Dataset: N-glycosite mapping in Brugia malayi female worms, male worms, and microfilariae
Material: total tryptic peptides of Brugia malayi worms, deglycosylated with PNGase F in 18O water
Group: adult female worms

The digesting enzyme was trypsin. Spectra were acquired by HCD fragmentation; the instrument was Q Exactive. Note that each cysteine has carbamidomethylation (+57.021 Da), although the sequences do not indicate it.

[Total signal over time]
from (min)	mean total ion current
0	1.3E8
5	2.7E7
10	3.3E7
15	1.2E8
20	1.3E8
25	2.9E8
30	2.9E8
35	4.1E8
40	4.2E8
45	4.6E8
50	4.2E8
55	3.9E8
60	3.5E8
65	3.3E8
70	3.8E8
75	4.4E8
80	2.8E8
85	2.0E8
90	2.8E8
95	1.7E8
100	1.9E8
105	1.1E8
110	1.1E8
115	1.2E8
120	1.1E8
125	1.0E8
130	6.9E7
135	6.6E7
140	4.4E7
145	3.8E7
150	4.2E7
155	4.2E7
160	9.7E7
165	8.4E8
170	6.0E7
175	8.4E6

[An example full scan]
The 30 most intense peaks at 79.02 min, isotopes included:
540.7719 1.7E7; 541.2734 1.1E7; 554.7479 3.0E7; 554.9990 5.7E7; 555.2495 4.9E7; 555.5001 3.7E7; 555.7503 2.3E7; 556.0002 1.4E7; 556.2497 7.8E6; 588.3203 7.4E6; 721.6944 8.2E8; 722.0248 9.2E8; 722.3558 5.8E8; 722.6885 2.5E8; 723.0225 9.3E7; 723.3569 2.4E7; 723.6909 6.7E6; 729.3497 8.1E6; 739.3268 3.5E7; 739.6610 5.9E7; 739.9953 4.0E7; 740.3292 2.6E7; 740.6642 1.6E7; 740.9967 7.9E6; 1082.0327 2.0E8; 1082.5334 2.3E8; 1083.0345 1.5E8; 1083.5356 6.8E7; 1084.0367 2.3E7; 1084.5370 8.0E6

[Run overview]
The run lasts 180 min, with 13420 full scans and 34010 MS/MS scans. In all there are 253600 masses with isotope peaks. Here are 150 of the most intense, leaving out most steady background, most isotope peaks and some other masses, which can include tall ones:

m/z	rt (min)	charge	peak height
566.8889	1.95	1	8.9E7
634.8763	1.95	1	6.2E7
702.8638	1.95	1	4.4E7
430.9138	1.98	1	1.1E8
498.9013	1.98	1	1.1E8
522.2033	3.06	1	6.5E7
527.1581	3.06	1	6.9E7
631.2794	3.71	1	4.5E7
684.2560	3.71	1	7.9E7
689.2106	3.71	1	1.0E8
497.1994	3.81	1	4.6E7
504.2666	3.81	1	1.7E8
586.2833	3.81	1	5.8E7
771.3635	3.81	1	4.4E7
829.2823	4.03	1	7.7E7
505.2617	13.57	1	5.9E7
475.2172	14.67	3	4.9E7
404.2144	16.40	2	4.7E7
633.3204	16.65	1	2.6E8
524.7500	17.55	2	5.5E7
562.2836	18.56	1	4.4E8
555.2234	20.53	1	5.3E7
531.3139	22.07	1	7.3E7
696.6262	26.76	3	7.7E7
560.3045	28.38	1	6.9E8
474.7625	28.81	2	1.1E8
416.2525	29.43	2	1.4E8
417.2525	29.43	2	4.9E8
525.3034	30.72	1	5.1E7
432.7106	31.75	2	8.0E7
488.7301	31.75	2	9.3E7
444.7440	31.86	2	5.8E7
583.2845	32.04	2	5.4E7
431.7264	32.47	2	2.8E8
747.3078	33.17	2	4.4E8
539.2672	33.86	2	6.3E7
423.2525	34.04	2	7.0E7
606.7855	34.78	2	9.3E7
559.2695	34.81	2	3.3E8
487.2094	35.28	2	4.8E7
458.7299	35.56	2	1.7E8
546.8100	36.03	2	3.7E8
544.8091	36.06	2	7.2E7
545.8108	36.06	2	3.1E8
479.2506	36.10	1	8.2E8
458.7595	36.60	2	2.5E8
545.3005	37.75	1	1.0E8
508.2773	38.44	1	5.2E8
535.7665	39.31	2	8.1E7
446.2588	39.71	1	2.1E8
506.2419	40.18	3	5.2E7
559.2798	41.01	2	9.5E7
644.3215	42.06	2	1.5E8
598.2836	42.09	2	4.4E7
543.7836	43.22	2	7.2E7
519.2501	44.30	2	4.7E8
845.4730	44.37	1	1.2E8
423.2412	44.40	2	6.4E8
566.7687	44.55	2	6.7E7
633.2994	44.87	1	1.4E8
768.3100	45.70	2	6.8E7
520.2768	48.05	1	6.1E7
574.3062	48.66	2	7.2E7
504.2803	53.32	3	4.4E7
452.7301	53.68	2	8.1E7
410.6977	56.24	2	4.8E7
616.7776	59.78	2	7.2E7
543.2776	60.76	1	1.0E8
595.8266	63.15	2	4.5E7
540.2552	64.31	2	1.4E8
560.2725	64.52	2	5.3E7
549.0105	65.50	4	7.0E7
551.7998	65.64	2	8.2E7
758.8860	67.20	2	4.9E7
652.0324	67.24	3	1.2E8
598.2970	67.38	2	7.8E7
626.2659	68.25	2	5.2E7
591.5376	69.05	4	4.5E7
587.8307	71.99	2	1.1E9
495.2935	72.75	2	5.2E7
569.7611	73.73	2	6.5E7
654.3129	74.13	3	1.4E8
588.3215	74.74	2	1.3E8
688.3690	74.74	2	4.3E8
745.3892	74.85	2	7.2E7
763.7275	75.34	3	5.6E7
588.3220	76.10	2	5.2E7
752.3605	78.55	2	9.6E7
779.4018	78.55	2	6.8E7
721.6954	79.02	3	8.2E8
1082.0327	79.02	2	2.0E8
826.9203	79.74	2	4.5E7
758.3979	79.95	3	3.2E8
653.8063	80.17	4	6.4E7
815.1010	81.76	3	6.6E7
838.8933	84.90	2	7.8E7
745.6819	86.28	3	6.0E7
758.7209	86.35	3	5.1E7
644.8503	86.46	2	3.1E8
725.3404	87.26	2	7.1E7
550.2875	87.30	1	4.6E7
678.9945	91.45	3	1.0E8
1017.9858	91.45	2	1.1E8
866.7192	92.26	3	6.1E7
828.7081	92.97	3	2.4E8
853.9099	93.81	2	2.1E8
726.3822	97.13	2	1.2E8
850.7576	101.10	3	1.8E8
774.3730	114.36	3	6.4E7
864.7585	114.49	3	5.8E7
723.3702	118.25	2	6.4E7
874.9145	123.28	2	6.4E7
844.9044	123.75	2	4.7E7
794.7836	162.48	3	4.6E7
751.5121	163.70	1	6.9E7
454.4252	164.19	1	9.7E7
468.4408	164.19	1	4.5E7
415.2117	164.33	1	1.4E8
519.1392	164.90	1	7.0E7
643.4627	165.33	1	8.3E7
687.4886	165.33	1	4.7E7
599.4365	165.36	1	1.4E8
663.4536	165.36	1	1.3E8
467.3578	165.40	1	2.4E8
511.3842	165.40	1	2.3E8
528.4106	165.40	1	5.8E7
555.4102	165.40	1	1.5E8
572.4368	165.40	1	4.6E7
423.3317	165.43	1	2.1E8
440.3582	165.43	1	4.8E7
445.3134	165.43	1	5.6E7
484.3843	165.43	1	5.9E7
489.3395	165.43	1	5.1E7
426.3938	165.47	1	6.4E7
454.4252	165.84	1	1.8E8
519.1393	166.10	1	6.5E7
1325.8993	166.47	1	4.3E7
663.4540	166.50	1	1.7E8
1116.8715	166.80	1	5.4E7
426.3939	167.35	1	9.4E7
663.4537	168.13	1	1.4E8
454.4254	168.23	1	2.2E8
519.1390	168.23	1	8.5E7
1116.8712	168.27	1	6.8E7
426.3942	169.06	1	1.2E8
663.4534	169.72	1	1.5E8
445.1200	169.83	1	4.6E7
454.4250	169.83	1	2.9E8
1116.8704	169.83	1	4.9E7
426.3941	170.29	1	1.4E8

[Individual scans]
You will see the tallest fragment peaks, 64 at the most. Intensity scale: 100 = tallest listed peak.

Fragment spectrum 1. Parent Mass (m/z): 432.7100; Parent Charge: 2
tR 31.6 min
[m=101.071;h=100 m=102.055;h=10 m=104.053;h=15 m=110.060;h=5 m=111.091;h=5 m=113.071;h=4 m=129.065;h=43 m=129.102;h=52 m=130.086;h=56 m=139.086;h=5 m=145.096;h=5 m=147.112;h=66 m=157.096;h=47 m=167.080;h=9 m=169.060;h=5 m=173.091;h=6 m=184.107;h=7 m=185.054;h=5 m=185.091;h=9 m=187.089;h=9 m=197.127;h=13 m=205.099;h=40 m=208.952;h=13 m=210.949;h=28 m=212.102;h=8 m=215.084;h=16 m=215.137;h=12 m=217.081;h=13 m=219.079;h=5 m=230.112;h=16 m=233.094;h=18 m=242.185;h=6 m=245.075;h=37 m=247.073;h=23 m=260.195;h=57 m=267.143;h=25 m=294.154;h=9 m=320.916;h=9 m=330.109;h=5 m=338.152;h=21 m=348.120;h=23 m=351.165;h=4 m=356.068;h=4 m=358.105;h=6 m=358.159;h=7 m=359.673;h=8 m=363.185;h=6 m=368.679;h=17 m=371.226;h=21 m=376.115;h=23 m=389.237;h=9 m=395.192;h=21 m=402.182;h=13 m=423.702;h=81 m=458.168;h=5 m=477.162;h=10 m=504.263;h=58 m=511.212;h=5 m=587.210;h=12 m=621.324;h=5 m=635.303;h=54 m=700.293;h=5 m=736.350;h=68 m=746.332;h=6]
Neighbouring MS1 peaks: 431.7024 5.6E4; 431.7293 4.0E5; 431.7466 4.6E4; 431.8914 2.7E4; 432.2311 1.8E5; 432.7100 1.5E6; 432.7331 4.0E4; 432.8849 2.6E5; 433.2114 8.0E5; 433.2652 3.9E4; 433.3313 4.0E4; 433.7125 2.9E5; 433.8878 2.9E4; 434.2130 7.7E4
Possible peptides:
1) GATMDEIK: near certain
Peak identities: a2 101.07, immonium E 102.06, immonium M 104.05, b2 129.07, y1-H2O 129.10, y1-NH3 130.09, internal AT-CO 145.10, y1 147.11, internal AT 173.09, internal TM-CO 205.10, b3-H2O 212.10, internal TM-H2O 215.08, internal DE-CO 217.08, internal MD-CO 219.08, b3 230.11, internal TM 233.09, y2-H2O 242.19, internal DE 245.08, internal MD 247.07, y2 260.20, internal TMD-H2O 330.11, internal TMD 348.12, internal MDE-H2O 358.11, internal DEI 358.16, y6-H2O++ 359.67, y6++ 368.68, y3-H2O 371.23, internal MDE 376.12, y3 389.24, y7-H2O++ 395.19, precursor-H2O++ 423.70, b5-H2O 458.17, internal TMDE 477.16, y4 504.26, b6-H2O 587.21, y5 635.30, b7-H2O 700.29, y6 736.35

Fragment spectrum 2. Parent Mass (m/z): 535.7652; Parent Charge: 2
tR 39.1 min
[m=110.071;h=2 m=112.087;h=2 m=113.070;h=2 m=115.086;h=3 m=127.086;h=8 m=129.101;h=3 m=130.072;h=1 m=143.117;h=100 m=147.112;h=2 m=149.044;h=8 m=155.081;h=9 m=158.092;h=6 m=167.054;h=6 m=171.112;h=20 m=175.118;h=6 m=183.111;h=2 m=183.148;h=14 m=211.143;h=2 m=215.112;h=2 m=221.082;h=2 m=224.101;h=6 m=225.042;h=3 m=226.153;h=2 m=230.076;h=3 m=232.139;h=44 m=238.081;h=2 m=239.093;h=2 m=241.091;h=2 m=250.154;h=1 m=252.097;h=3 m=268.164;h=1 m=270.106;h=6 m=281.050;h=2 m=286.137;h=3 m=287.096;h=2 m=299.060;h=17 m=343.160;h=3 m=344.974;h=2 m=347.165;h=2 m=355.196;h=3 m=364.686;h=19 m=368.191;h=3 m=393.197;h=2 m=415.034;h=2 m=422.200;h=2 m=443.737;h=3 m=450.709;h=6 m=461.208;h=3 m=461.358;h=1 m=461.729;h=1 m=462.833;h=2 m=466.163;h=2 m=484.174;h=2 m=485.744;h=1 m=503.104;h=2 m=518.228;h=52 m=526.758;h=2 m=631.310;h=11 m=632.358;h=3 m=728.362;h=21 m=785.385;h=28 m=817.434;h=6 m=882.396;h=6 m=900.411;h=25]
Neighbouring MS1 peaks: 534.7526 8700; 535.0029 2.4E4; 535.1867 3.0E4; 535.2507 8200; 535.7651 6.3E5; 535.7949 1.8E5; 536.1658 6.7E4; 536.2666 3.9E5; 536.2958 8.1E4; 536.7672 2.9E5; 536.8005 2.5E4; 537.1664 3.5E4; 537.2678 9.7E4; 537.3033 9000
Possible peptides:
1) GIDGPIGNDGR: near certain
Peak identities: immonium R-NH3 112.09, internal GP-CO 127.09, a2 143.12, internal GP 155.08, y1-NH3 158.09, b2 171.11, y1 175.12, internal PI-CO 183.15, internal PI 211.14, y2-NH3 215.11, internal ND 230.08, y2 232.14, internal GPI 268.16, internal DGP 270.11, b3 286.14, internal GND 287.10, b4 343.16, y3 347.17, y7++ 364.69, y8++ 393.20, b5-H2O 422.20, y9++ 450.71, y4 461.21, y5 518.23, precursor-H2O++ 526.76, y6 631.31, y7 728.36, y8 785.39, y9-H2O 882.40, y9 900.41

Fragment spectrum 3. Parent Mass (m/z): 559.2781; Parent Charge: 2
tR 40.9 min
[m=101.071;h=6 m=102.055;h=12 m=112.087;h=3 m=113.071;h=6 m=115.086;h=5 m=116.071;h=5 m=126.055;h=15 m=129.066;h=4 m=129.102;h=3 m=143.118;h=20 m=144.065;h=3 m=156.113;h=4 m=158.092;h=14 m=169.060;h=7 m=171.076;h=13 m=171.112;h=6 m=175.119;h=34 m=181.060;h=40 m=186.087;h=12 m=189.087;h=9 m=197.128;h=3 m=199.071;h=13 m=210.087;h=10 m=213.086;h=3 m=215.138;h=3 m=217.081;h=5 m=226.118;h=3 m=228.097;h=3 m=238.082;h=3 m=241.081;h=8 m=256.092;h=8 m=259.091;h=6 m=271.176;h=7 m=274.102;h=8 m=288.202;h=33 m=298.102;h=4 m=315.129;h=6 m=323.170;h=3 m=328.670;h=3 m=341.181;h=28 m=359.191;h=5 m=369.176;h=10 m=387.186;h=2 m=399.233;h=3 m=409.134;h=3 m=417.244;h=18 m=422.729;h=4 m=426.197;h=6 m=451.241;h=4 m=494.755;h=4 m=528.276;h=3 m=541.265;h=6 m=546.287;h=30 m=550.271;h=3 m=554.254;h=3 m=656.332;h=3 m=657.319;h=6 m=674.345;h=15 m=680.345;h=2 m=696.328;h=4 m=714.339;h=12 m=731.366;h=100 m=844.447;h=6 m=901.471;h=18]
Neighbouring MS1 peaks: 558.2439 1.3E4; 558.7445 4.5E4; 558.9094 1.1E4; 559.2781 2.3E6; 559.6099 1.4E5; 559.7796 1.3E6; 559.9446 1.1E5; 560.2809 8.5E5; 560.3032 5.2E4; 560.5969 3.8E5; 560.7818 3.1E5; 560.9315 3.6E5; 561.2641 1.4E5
Possible peptides:
1) ESGLGQEELR: near certain
Peak identities: immonium Q 101.07, a1 102.06, immonium R-NH3 112.09, internal GL-CO 143.12, y1-NH3 158.09, internal GL 171.11, y1 175.12, internal GQ 186.09, a2 189.09, b2-H2O 199.07, b2 217.08, internal EE-H2O 241.08, b3-H2O 256.09, internal EE 259.09, y2-NH3 271.18, b3 274.10, y2 288.20, internal GQE 315.13, y5-H2O++ 328.67, a4 359.19, b4-H2O 369.18, b4 387.19, y3-H2O 399.23, y3 417.24, y7++ 422.73, b5-H2O 426.20, y8++ 451.24, y9++ 494.76, y4-H2O 528.28, y4 546.29, precursor-H2O++ 550.27, b6-H2O 554.25, y5-H2O 656.33, y5-NH3 657.32, y5 674.35, y6-NH3 714.34, y6 731.37, y7 844.45, y8 901.47

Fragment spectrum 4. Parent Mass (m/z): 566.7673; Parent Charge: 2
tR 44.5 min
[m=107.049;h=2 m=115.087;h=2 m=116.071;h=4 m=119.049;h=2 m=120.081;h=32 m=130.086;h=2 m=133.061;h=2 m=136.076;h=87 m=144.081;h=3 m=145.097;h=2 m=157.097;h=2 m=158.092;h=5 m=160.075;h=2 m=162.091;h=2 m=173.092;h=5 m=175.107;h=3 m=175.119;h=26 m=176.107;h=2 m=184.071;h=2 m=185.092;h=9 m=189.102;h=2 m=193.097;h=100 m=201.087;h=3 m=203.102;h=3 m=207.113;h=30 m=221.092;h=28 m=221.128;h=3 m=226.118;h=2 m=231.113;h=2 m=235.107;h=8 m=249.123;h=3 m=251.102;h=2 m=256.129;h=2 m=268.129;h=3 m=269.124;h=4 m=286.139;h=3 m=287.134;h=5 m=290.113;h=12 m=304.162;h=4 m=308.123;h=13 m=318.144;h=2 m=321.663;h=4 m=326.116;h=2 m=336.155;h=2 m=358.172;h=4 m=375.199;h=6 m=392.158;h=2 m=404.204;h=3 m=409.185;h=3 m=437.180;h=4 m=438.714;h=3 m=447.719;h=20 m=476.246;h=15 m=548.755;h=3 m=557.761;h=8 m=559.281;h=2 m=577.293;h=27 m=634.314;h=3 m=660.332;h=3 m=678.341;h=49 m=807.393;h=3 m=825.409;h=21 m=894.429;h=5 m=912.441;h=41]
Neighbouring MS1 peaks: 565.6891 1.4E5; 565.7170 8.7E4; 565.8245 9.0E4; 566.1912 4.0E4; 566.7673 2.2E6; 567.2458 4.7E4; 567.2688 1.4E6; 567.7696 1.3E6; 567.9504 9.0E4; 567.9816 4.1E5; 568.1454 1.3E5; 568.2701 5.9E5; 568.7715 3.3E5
Possible peptides:
1) GYSFTTTAER: near certain
Peak identities: immonium F 120.08, immonium Y 136.08, internal TA-CO 145.10, y1-NH3 158.09, internal TA 173.09, internal TT-CO 175.11, y1 175.12, internal TT-H2O 185.09, a2 193.10, internal AE 201.09, internal TT 203.10, internal SF-CO 207.11, b2 221.09, internal FT-CO 221.13, internal FT-H2O 231.11, internal SF 235.11, internal FT 249.12, internal YS 251.10, y2-NH3 287.13, b3-H2O 290.11, y2 304.16, b3 308.12, internal SFT-H2O 318.14, internal SFT 336.16, y3-NH3 358.17, y3 375.20, y7-H2O++ 404.20, b4-H2O 437.18, y8-H2O++ 447.72, y4 476.25, precursor-H2O++ 557.76, y5-H2O 559.28, y5 577.29, y6-H2O 660.33, y6 678.34, y7-H2O 807.39, y7 825.41, y8-H2O 894.43, y8 912.44

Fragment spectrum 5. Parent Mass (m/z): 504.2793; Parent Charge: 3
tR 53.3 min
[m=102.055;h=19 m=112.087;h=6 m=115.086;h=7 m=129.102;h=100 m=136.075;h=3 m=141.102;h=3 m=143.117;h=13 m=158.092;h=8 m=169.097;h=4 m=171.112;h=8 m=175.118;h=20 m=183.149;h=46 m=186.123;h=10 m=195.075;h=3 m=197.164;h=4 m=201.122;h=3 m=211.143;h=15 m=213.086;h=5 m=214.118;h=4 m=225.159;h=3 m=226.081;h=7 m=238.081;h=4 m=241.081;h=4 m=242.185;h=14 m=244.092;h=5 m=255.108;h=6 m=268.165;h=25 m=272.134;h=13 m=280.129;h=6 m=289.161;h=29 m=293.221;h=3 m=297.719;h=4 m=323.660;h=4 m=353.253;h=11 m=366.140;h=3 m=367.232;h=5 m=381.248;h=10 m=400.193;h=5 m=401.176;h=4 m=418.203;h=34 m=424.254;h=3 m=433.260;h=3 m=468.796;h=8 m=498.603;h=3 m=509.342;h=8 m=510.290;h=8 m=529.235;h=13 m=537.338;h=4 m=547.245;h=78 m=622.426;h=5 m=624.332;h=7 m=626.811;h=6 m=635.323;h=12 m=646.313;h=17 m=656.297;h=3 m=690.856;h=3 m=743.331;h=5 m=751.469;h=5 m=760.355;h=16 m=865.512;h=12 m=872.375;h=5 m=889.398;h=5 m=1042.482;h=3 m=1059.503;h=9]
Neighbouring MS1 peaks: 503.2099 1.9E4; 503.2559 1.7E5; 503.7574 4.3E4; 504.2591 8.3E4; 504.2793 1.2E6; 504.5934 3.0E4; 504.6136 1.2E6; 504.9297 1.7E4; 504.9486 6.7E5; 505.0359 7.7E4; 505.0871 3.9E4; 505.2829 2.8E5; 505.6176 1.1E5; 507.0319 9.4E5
Possible peptides:
1) LKPIGLENVEENR: near certain
Peak identities: immonium E 102.06, immonium R-NH3 112.09, internal IG-CO 143.12, y1-NH3 158.09, internal IG 171.11, y1 175.12, internal PI-CO 183.15, internal NV-CO 186.12, internal PI 211.14, internal NV 214.12, b2-NH3 225.16, internal EN-H2O 226.08, b2 242.19, internal EN 244.09, internal PIG 268.17, y2-NH3 272.13, y2 289.16, y5++ 323.66, b7-H2O++ 367.23, internal PIGL 381.25, y3-H2O 400.19, y3-NH3 401.18, y3 418.20, b8-H2O++ 424.25, b8++ 433.26, precursor-NH3+++ 498.60, b5 509.34, internal PIGLE 510.29, y4-H2O 529.24, y4 547.25, b6 622.43, internal PIGLEN 624.33, y11-NH3++ 626.81, y11++ 635.32, y5 646.31, y12-NH3++ 690.86, y6-NH3 743.33, b7 751.47, y6 760.36, b8 865.51, y7-NH3 872.38, y7 889.40, y9-NH3 1042.48, y9 1059.50

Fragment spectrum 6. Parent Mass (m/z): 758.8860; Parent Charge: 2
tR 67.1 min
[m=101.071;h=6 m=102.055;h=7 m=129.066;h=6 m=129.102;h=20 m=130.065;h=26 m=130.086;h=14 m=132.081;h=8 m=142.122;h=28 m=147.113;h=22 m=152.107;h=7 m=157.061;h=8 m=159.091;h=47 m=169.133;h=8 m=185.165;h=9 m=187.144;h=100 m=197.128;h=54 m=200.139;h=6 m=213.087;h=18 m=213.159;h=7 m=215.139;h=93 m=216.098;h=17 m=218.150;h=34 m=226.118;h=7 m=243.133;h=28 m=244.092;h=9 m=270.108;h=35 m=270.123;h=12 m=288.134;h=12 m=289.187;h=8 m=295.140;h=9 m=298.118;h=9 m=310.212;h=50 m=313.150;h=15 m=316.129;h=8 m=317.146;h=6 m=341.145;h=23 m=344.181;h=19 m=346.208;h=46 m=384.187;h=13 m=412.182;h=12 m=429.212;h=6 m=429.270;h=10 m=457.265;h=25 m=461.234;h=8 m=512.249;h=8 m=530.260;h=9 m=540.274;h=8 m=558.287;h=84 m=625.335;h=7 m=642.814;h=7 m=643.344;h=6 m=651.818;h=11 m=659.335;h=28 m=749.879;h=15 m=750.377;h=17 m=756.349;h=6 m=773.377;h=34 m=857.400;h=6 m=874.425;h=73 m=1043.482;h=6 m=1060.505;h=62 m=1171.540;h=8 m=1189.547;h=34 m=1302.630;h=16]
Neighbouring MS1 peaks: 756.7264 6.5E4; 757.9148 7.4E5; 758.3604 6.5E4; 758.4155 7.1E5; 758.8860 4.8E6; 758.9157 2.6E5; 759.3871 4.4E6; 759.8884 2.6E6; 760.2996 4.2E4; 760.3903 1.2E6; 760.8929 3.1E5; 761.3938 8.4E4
Possible peptides:
1) ITIEWTNTPDGAAK: near certain
Peak identities: internal GA-CO 101.07, immonium E 102.06, internal GA 129.07, y1-H2O 129.10, y1-NH3 130.09, y1 147.11, immonium W 159.09, a2 187.14, b2-H2O 197.13, y2-H2O 200.14, internal PD 213.09, b2 215.14, internal TN 216.10, y2 218.15, internal IE 243.13, internal DGA 244.09, internal PDG 270.11, internal WT-H2O 270.12, internal WT 288.13, y3 289.19, internal NTP-H2O 295.14, internal EW-H2O 298.12, b3-H2O 310.21, internal NTP 313.15, internal EW 316.13, internal TNT 317.15, internal PDGA 341.15, internal TIE 344.18, y4 346.21, internal PDGAA 412.18, internal IEW 429.21, a4 429.27, b4 457.27, y5 461.23, internal TIEW 530.26, y6-H2O 540.27, y6 558.29, b5-H2O 625.34, y12-H2O++ 642.81, b5 643.34, y12++ 651.82, y7 659.34, precursor-H2O++ 749.88, precursor-NH3++ 750.38, y8-NH3 756.35, y8 773.38, y9-NH3 857.40, y9 874.43, y10-NH3 1043.48, y10 1060.51, y11 1189.55, y12 1302.63

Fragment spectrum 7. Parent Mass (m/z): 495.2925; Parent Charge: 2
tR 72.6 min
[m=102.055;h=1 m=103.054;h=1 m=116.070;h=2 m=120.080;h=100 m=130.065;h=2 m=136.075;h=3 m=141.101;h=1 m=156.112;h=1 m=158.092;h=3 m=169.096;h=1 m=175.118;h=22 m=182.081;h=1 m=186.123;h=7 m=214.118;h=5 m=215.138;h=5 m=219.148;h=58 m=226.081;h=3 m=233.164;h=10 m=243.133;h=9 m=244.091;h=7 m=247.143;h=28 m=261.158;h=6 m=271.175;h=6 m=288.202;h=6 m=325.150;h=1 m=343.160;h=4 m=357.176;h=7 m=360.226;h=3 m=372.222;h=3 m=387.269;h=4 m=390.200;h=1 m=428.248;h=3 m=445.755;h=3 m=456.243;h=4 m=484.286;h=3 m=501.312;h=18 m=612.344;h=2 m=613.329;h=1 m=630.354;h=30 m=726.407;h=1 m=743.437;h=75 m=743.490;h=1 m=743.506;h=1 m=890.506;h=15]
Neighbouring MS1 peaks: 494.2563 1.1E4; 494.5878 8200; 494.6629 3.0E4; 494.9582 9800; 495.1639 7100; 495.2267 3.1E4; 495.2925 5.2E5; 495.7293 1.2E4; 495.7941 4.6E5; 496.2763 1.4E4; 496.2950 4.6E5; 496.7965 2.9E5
Possible peptides:
1) VFLENVIR: near certain
Peak identities: immonium E 102.06, immonium F 120.08, y1-NH3 158.09, y1 175.12, internal NV-CO 186.12, internal NV 214.12, internal LE-CO 215.14, a2 219.15, internal EN-H2O 226.08, internal FL-CO 233.16, internal LE 243.13, internal EN 244.09, b2 247.14, internal FL 261.16, y2-NH3 271.18, y2 288.20, internal ENV-H2O 325.15, internal ENV 343.16, internal LEN 357.18, b3 360.23, y6++ 372.22, y3 387.27, internal FLE 390.20, y7++ 445.76, internal LENV 456.24, y4-NH3 484.29, y4 501.31, y5-H2O 612.34, y5-NH3 613.33, y5 630.35, y6-NH3 726.41, y6 743.44, y7 890.51

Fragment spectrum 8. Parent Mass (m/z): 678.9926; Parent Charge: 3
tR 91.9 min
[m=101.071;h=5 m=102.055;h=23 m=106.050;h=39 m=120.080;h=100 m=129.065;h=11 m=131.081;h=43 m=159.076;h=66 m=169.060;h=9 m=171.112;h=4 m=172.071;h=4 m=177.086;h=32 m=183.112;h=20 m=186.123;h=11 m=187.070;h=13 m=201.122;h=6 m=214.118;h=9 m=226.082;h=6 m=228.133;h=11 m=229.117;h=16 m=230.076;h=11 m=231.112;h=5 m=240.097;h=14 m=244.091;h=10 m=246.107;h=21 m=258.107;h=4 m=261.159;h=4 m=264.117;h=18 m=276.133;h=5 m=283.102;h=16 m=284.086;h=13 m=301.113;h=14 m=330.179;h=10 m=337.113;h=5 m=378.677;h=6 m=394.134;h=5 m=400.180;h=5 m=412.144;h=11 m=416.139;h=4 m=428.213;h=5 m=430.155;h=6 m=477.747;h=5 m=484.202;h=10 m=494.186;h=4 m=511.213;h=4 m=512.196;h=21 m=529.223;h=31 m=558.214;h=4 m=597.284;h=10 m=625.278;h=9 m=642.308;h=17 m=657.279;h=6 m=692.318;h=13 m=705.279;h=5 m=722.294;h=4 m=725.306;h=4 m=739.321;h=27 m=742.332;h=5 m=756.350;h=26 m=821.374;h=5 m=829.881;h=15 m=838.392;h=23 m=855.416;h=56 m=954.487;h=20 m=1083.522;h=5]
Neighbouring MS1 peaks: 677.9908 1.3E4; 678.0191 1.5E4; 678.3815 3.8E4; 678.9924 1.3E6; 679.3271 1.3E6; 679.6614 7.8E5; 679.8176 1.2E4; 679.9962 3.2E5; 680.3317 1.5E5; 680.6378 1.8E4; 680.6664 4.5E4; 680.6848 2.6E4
Possible peptides:
1) LGEDNINVVEGNEQFISAS: near certain
Peak identities: immonium Q 101.07, immonium E 102.06, y1 106.05, immonium F 120.08, y2-H2O 159.08, internal GE-H2O 169.06, b2 171.11, internal GN 172.07, y2 177.09, internal IS-H2O 183.11, internal NV-CO 186.12, internal GE 187.07, internal IS 201.12, internal NV 214.12, internal NE-H2O 226.08, internal NI 228.13, internal VE 229.12, internal DN 230.08, internal EQ-H2O 240.10, internal NE 244.09, y3-H2O 246.11, internal EQ 258.11, internal FI 261.16, y3 264.12, internal QF 276.13, internal EGN-H2O 283.10, internal EGN 301.11, internal VEGN 400.18, internal GEDN 416.14, internal EGNE 430.16, b5-H2O 511.21, b5-NH3 512.20, b5 529.22, b6-NH3 625.28, b6 642.31, b7-NH3 739.32, b7 756.35, b8-NH3 838.39, b8 855.42, b9 954.49, b10 1083.52

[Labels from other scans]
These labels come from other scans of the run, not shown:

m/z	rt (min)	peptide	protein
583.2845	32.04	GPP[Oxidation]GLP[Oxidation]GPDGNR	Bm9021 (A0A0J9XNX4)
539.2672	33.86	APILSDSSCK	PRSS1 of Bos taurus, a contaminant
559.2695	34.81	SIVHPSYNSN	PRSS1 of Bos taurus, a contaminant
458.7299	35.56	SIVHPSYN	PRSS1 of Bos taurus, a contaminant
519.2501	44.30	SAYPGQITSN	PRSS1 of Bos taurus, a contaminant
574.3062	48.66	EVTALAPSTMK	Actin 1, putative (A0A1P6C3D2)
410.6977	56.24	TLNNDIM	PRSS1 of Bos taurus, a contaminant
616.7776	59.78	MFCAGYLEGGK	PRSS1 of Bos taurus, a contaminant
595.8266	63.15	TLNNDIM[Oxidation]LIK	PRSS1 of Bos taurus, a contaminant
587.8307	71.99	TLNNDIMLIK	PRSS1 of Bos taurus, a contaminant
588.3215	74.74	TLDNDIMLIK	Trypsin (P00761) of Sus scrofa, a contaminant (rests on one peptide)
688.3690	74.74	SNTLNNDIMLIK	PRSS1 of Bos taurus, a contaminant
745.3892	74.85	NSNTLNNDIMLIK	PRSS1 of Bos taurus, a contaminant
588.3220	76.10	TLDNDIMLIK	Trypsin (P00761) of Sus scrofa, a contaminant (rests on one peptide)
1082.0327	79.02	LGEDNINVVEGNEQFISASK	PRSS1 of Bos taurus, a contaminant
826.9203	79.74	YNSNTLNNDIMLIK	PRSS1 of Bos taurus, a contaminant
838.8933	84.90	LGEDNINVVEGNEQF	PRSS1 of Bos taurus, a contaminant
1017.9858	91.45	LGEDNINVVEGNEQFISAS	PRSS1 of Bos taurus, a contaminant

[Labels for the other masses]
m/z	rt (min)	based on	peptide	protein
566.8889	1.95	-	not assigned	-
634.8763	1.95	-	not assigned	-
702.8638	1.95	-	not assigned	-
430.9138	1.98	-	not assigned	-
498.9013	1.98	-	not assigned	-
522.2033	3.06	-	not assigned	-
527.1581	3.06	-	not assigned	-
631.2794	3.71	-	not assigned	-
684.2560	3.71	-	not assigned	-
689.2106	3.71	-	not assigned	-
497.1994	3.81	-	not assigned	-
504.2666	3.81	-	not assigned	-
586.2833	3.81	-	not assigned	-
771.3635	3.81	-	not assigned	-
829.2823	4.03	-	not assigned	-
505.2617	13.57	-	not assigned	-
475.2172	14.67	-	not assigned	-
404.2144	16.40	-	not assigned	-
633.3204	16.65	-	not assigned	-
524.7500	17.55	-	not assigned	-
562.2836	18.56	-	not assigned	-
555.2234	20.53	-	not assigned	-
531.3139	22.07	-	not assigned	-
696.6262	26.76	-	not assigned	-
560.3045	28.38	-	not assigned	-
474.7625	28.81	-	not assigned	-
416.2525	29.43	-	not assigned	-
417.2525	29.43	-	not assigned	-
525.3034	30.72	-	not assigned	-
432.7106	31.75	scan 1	GATMDEIK	G3PD
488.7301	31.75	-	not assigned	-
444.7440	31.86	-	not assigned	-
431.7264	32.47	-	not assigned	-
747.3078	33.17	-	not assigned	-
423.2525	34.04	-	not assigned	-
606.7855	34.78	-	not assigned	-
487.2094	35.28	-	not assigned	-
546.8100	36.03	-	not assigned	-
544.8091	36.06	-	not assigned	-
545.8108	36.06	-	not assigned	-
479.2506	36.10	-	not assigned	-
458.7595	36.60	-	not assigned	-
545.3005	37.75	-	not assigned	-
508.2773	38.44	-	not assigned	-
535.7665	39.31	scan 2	GIDGPIGNDGR	Bm9021 (A0A0J9XNX4)
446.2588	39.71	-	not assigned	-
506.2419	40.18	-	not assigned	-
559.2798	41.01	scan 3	ESGLGQEELR	Bma-npa-1
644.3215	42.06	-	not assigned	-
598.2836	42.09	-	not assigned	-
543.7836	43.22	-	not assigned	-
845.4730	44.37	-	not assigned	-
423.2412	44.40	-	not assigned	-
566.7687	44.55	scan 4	GYSFTTTAER	Actin 1, putative (A0A1P6C3D2)
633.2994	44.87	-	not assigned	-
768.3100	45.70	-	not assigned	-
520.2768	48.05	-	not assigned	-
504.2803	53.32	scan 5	LKPIGLENVEENR	bma-aldo-1
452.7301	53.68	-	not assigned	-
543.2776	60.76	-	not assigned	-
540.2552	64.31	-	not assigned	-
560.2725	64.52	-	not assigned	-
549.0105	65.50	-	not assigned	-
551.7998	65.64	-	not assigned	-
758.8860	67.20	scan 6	ITIEWTNTPDGAAK	Major sperm protein (A0A0J9XNX3)
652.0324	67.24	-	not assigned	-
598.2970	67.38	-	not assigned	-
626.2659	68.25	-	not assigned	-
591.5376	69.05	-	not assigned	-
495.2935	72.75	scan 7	VFLENVIR	Histone H4 (A0A1P6C053)
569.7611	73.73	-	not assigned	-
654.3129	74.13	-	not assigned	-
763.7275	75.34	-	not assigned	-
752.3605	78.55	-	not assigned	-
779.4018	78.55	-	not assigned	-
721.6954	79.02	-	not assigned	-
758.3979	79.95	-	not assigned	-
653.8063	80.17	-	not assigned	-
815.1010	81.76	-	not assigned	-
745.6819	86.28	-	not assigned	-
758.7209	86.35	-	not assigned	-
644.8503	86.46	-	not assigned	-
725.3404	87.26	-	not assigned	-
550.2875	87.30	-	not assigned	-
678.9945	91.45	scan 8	LGEDNINVVEGNEQFISAS	PRSS1 of Bos taurus, a contaminant
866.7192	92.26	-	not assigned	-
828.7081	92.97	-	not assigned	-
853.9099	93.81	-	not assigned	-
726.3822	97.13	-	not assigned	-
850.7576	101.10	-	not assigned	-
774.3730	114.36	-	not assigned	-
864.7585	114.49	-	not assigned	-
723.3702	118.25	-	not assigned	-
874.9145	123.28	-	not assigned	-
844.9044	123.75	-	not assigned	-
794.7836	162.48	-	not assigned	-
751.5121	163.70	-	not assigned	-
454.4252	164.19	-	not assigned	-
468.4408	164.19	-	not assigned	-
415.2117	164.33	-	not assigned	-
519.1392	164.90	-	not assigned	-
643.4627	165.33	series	likely an ethoxylated polymer, in a series 44.026 Da apart in neutral mass	-
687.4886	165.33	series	likely an ethoxylated polymer, in a series 44.026 Da apart in neutral mass	-
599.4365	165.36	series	likely an ethoxylated polymer, in a series 44.026 Da apart in neutral mass	-
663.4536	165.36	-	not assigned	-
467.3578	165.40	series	likely an ethoxylated polymer, in a series 44.026 Da apart in neutral mass	-
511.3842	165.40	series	likely an ethoxylated polymer, in a series 44.026 Da apart in neutral mass	-
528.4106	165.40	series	likely an ethoxylated polymer, in a series 44.026 Da apart in neutral mass	-
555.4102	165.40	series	likely an ethoxylated polymer, in a series 44.026 Da apart in neutral mass	-
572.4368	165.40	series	likely an ethoxylated polymer, in a series 44.026 Da apart in neutral mass	-
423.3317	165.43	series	likely an ethoxylated polymer, in a series 44.026 Da apart in neutral mass	-
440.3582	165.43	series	likely an ethoxylated polymer, in a series 44.026 Da apart in neutral mass	-
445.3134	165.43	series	likely an ethoxylated polymer, in a series 44.026 Da apart in neutral mass	-
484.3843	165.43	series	likely an ethoxylated polymer, in a series 44.026 Da apart in neutral mass	-
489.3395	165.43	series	likely an ethoxylated polymer, in a series 44.026 Da apart in neutral mass	-
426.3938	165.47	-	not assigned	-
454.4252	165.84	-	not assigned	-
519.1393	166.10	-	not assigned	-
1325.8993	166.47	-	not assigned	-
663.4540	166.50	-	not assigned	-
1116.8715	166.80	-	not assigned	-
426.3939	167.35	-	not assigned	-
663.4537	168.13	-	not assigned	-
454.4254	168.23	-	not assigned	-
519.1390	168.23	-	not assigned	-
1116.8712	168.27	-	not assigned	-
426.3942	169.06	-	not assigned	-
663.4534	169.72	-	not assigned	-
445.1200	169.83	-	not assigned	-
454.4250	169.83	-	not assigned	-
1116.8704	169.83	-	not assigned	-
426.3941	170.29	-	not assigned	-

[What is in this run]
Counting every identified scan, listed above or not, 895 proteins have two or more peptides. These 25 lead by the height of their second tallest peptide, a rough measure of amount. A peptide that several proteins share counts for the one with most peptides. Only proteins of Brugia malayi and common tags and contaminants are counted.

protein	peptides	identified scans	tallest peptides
Serine protease 1 (PRSS1, P00760, Bos taurus), a common contaminant	44	145	1.1E9 4.7E8 4.3E8
Actin 1, putative (Bm9237, A0A1P6C3D2)	40	66	1.4E8 1.2E8 7.2E7
Bm9021 (Bm1_13015, A0A0J9XNX4)	5	12	8.1E7 5.4E7 1.7E7
Polyprotein allergen nematode domain-containing protein (Bma-npa-1, A0A4E9FPK7)	31	44	9.5E7 4.2E7 2.2E7
BMA-IFB-1, isoform b (bma-ifb-1, A0A0J9XVJ6)	57	91	4.2E7 4.1E7 2.6E7
14-3-3-like protein 2, putative (Bm4259, A0A1P6C0L3)	20	30	3.7E7 3.6E7 3.5E7
Heat shock protein 90 (bma-hsp-90, A0A0H5S7Y7)	50	71	4.1E7 3.5E7 3.1E7
Peroxiredoxin 2 (tsa-2, Q17172)	16	23	3.8E7 3.5E7 1.6E7
Cuticular glutathione peroxidase (P67877)	13	22	4.6E7 3.5E7 9.8E6
Glyceraldehyde-3-phosphate dehydrogenase (G3PD, P48812)	43	74	8.0E7 3.4E7 3.1E7
Histone H4 (Bm4113, A0A1P6C053)	8	11	5.2E7 3.4E7 2.4E7
Bm2854 (Bm2854, A0A0K0J7S1)	2	4	3.7E7 3.4E7
Heat shock 70 kDa protein (HSP70, P27541)	49	74	4.1E7 3.2E7 2.5E7
Fructose-bisphosphate aldolase (bma-aldo-1, A0A0H5S7G0)	30	50	4.4E7 3.2E7 3.1E7
Macrophage migration inhibitory factor homolog (Bm1_28435, P91850)	9	10	3.2E7 2.9E7 1.7E7
Major sperm protein (Bm5772, A0A0J9XNX3)	10	14	4.9E7 2.8E7 1.7E7
BMA-LEV-11, isoform e (Bma-lev-11, A0A0J9YBS9)	11	17	4.2E7 2.7E7 2.5E7
Enolase (W5XWA0)	38	56	3.1E7 2.6E7 2.4E7
Triosephosphate isomerase (bma-tpi-1, A0A0J9YA50)	22	36	2.6E7 2.5E7 2.3E7
Bm3210 (bma-sip-1.3, A0A0K0JDW5)	16	25	4.1E7 2.5E7 1.5E7
Uncharacterized protein (Bm12386, A0A4E9F1V6)	58	72	3.7E7 2.2E7 2.1E7
BMA-DIM-1 (bma-dim-1, A0A0K0J5A2)	16	22	2.3E7 2.2E7 9.6E6
Fatty-acid and retinol-binding protein 1 (far-1, Q93142)	12	17	3.6E7 2.2E7 1.7E7
Bm3908 (Bm3908, A0A0H5SA23)	33	51	2.6E7 2.0E7 2.0E7
Galectin (Bma-lec-2, A0A0H5S1P8)	15	18	2.5E7 2.0E7 1.9E7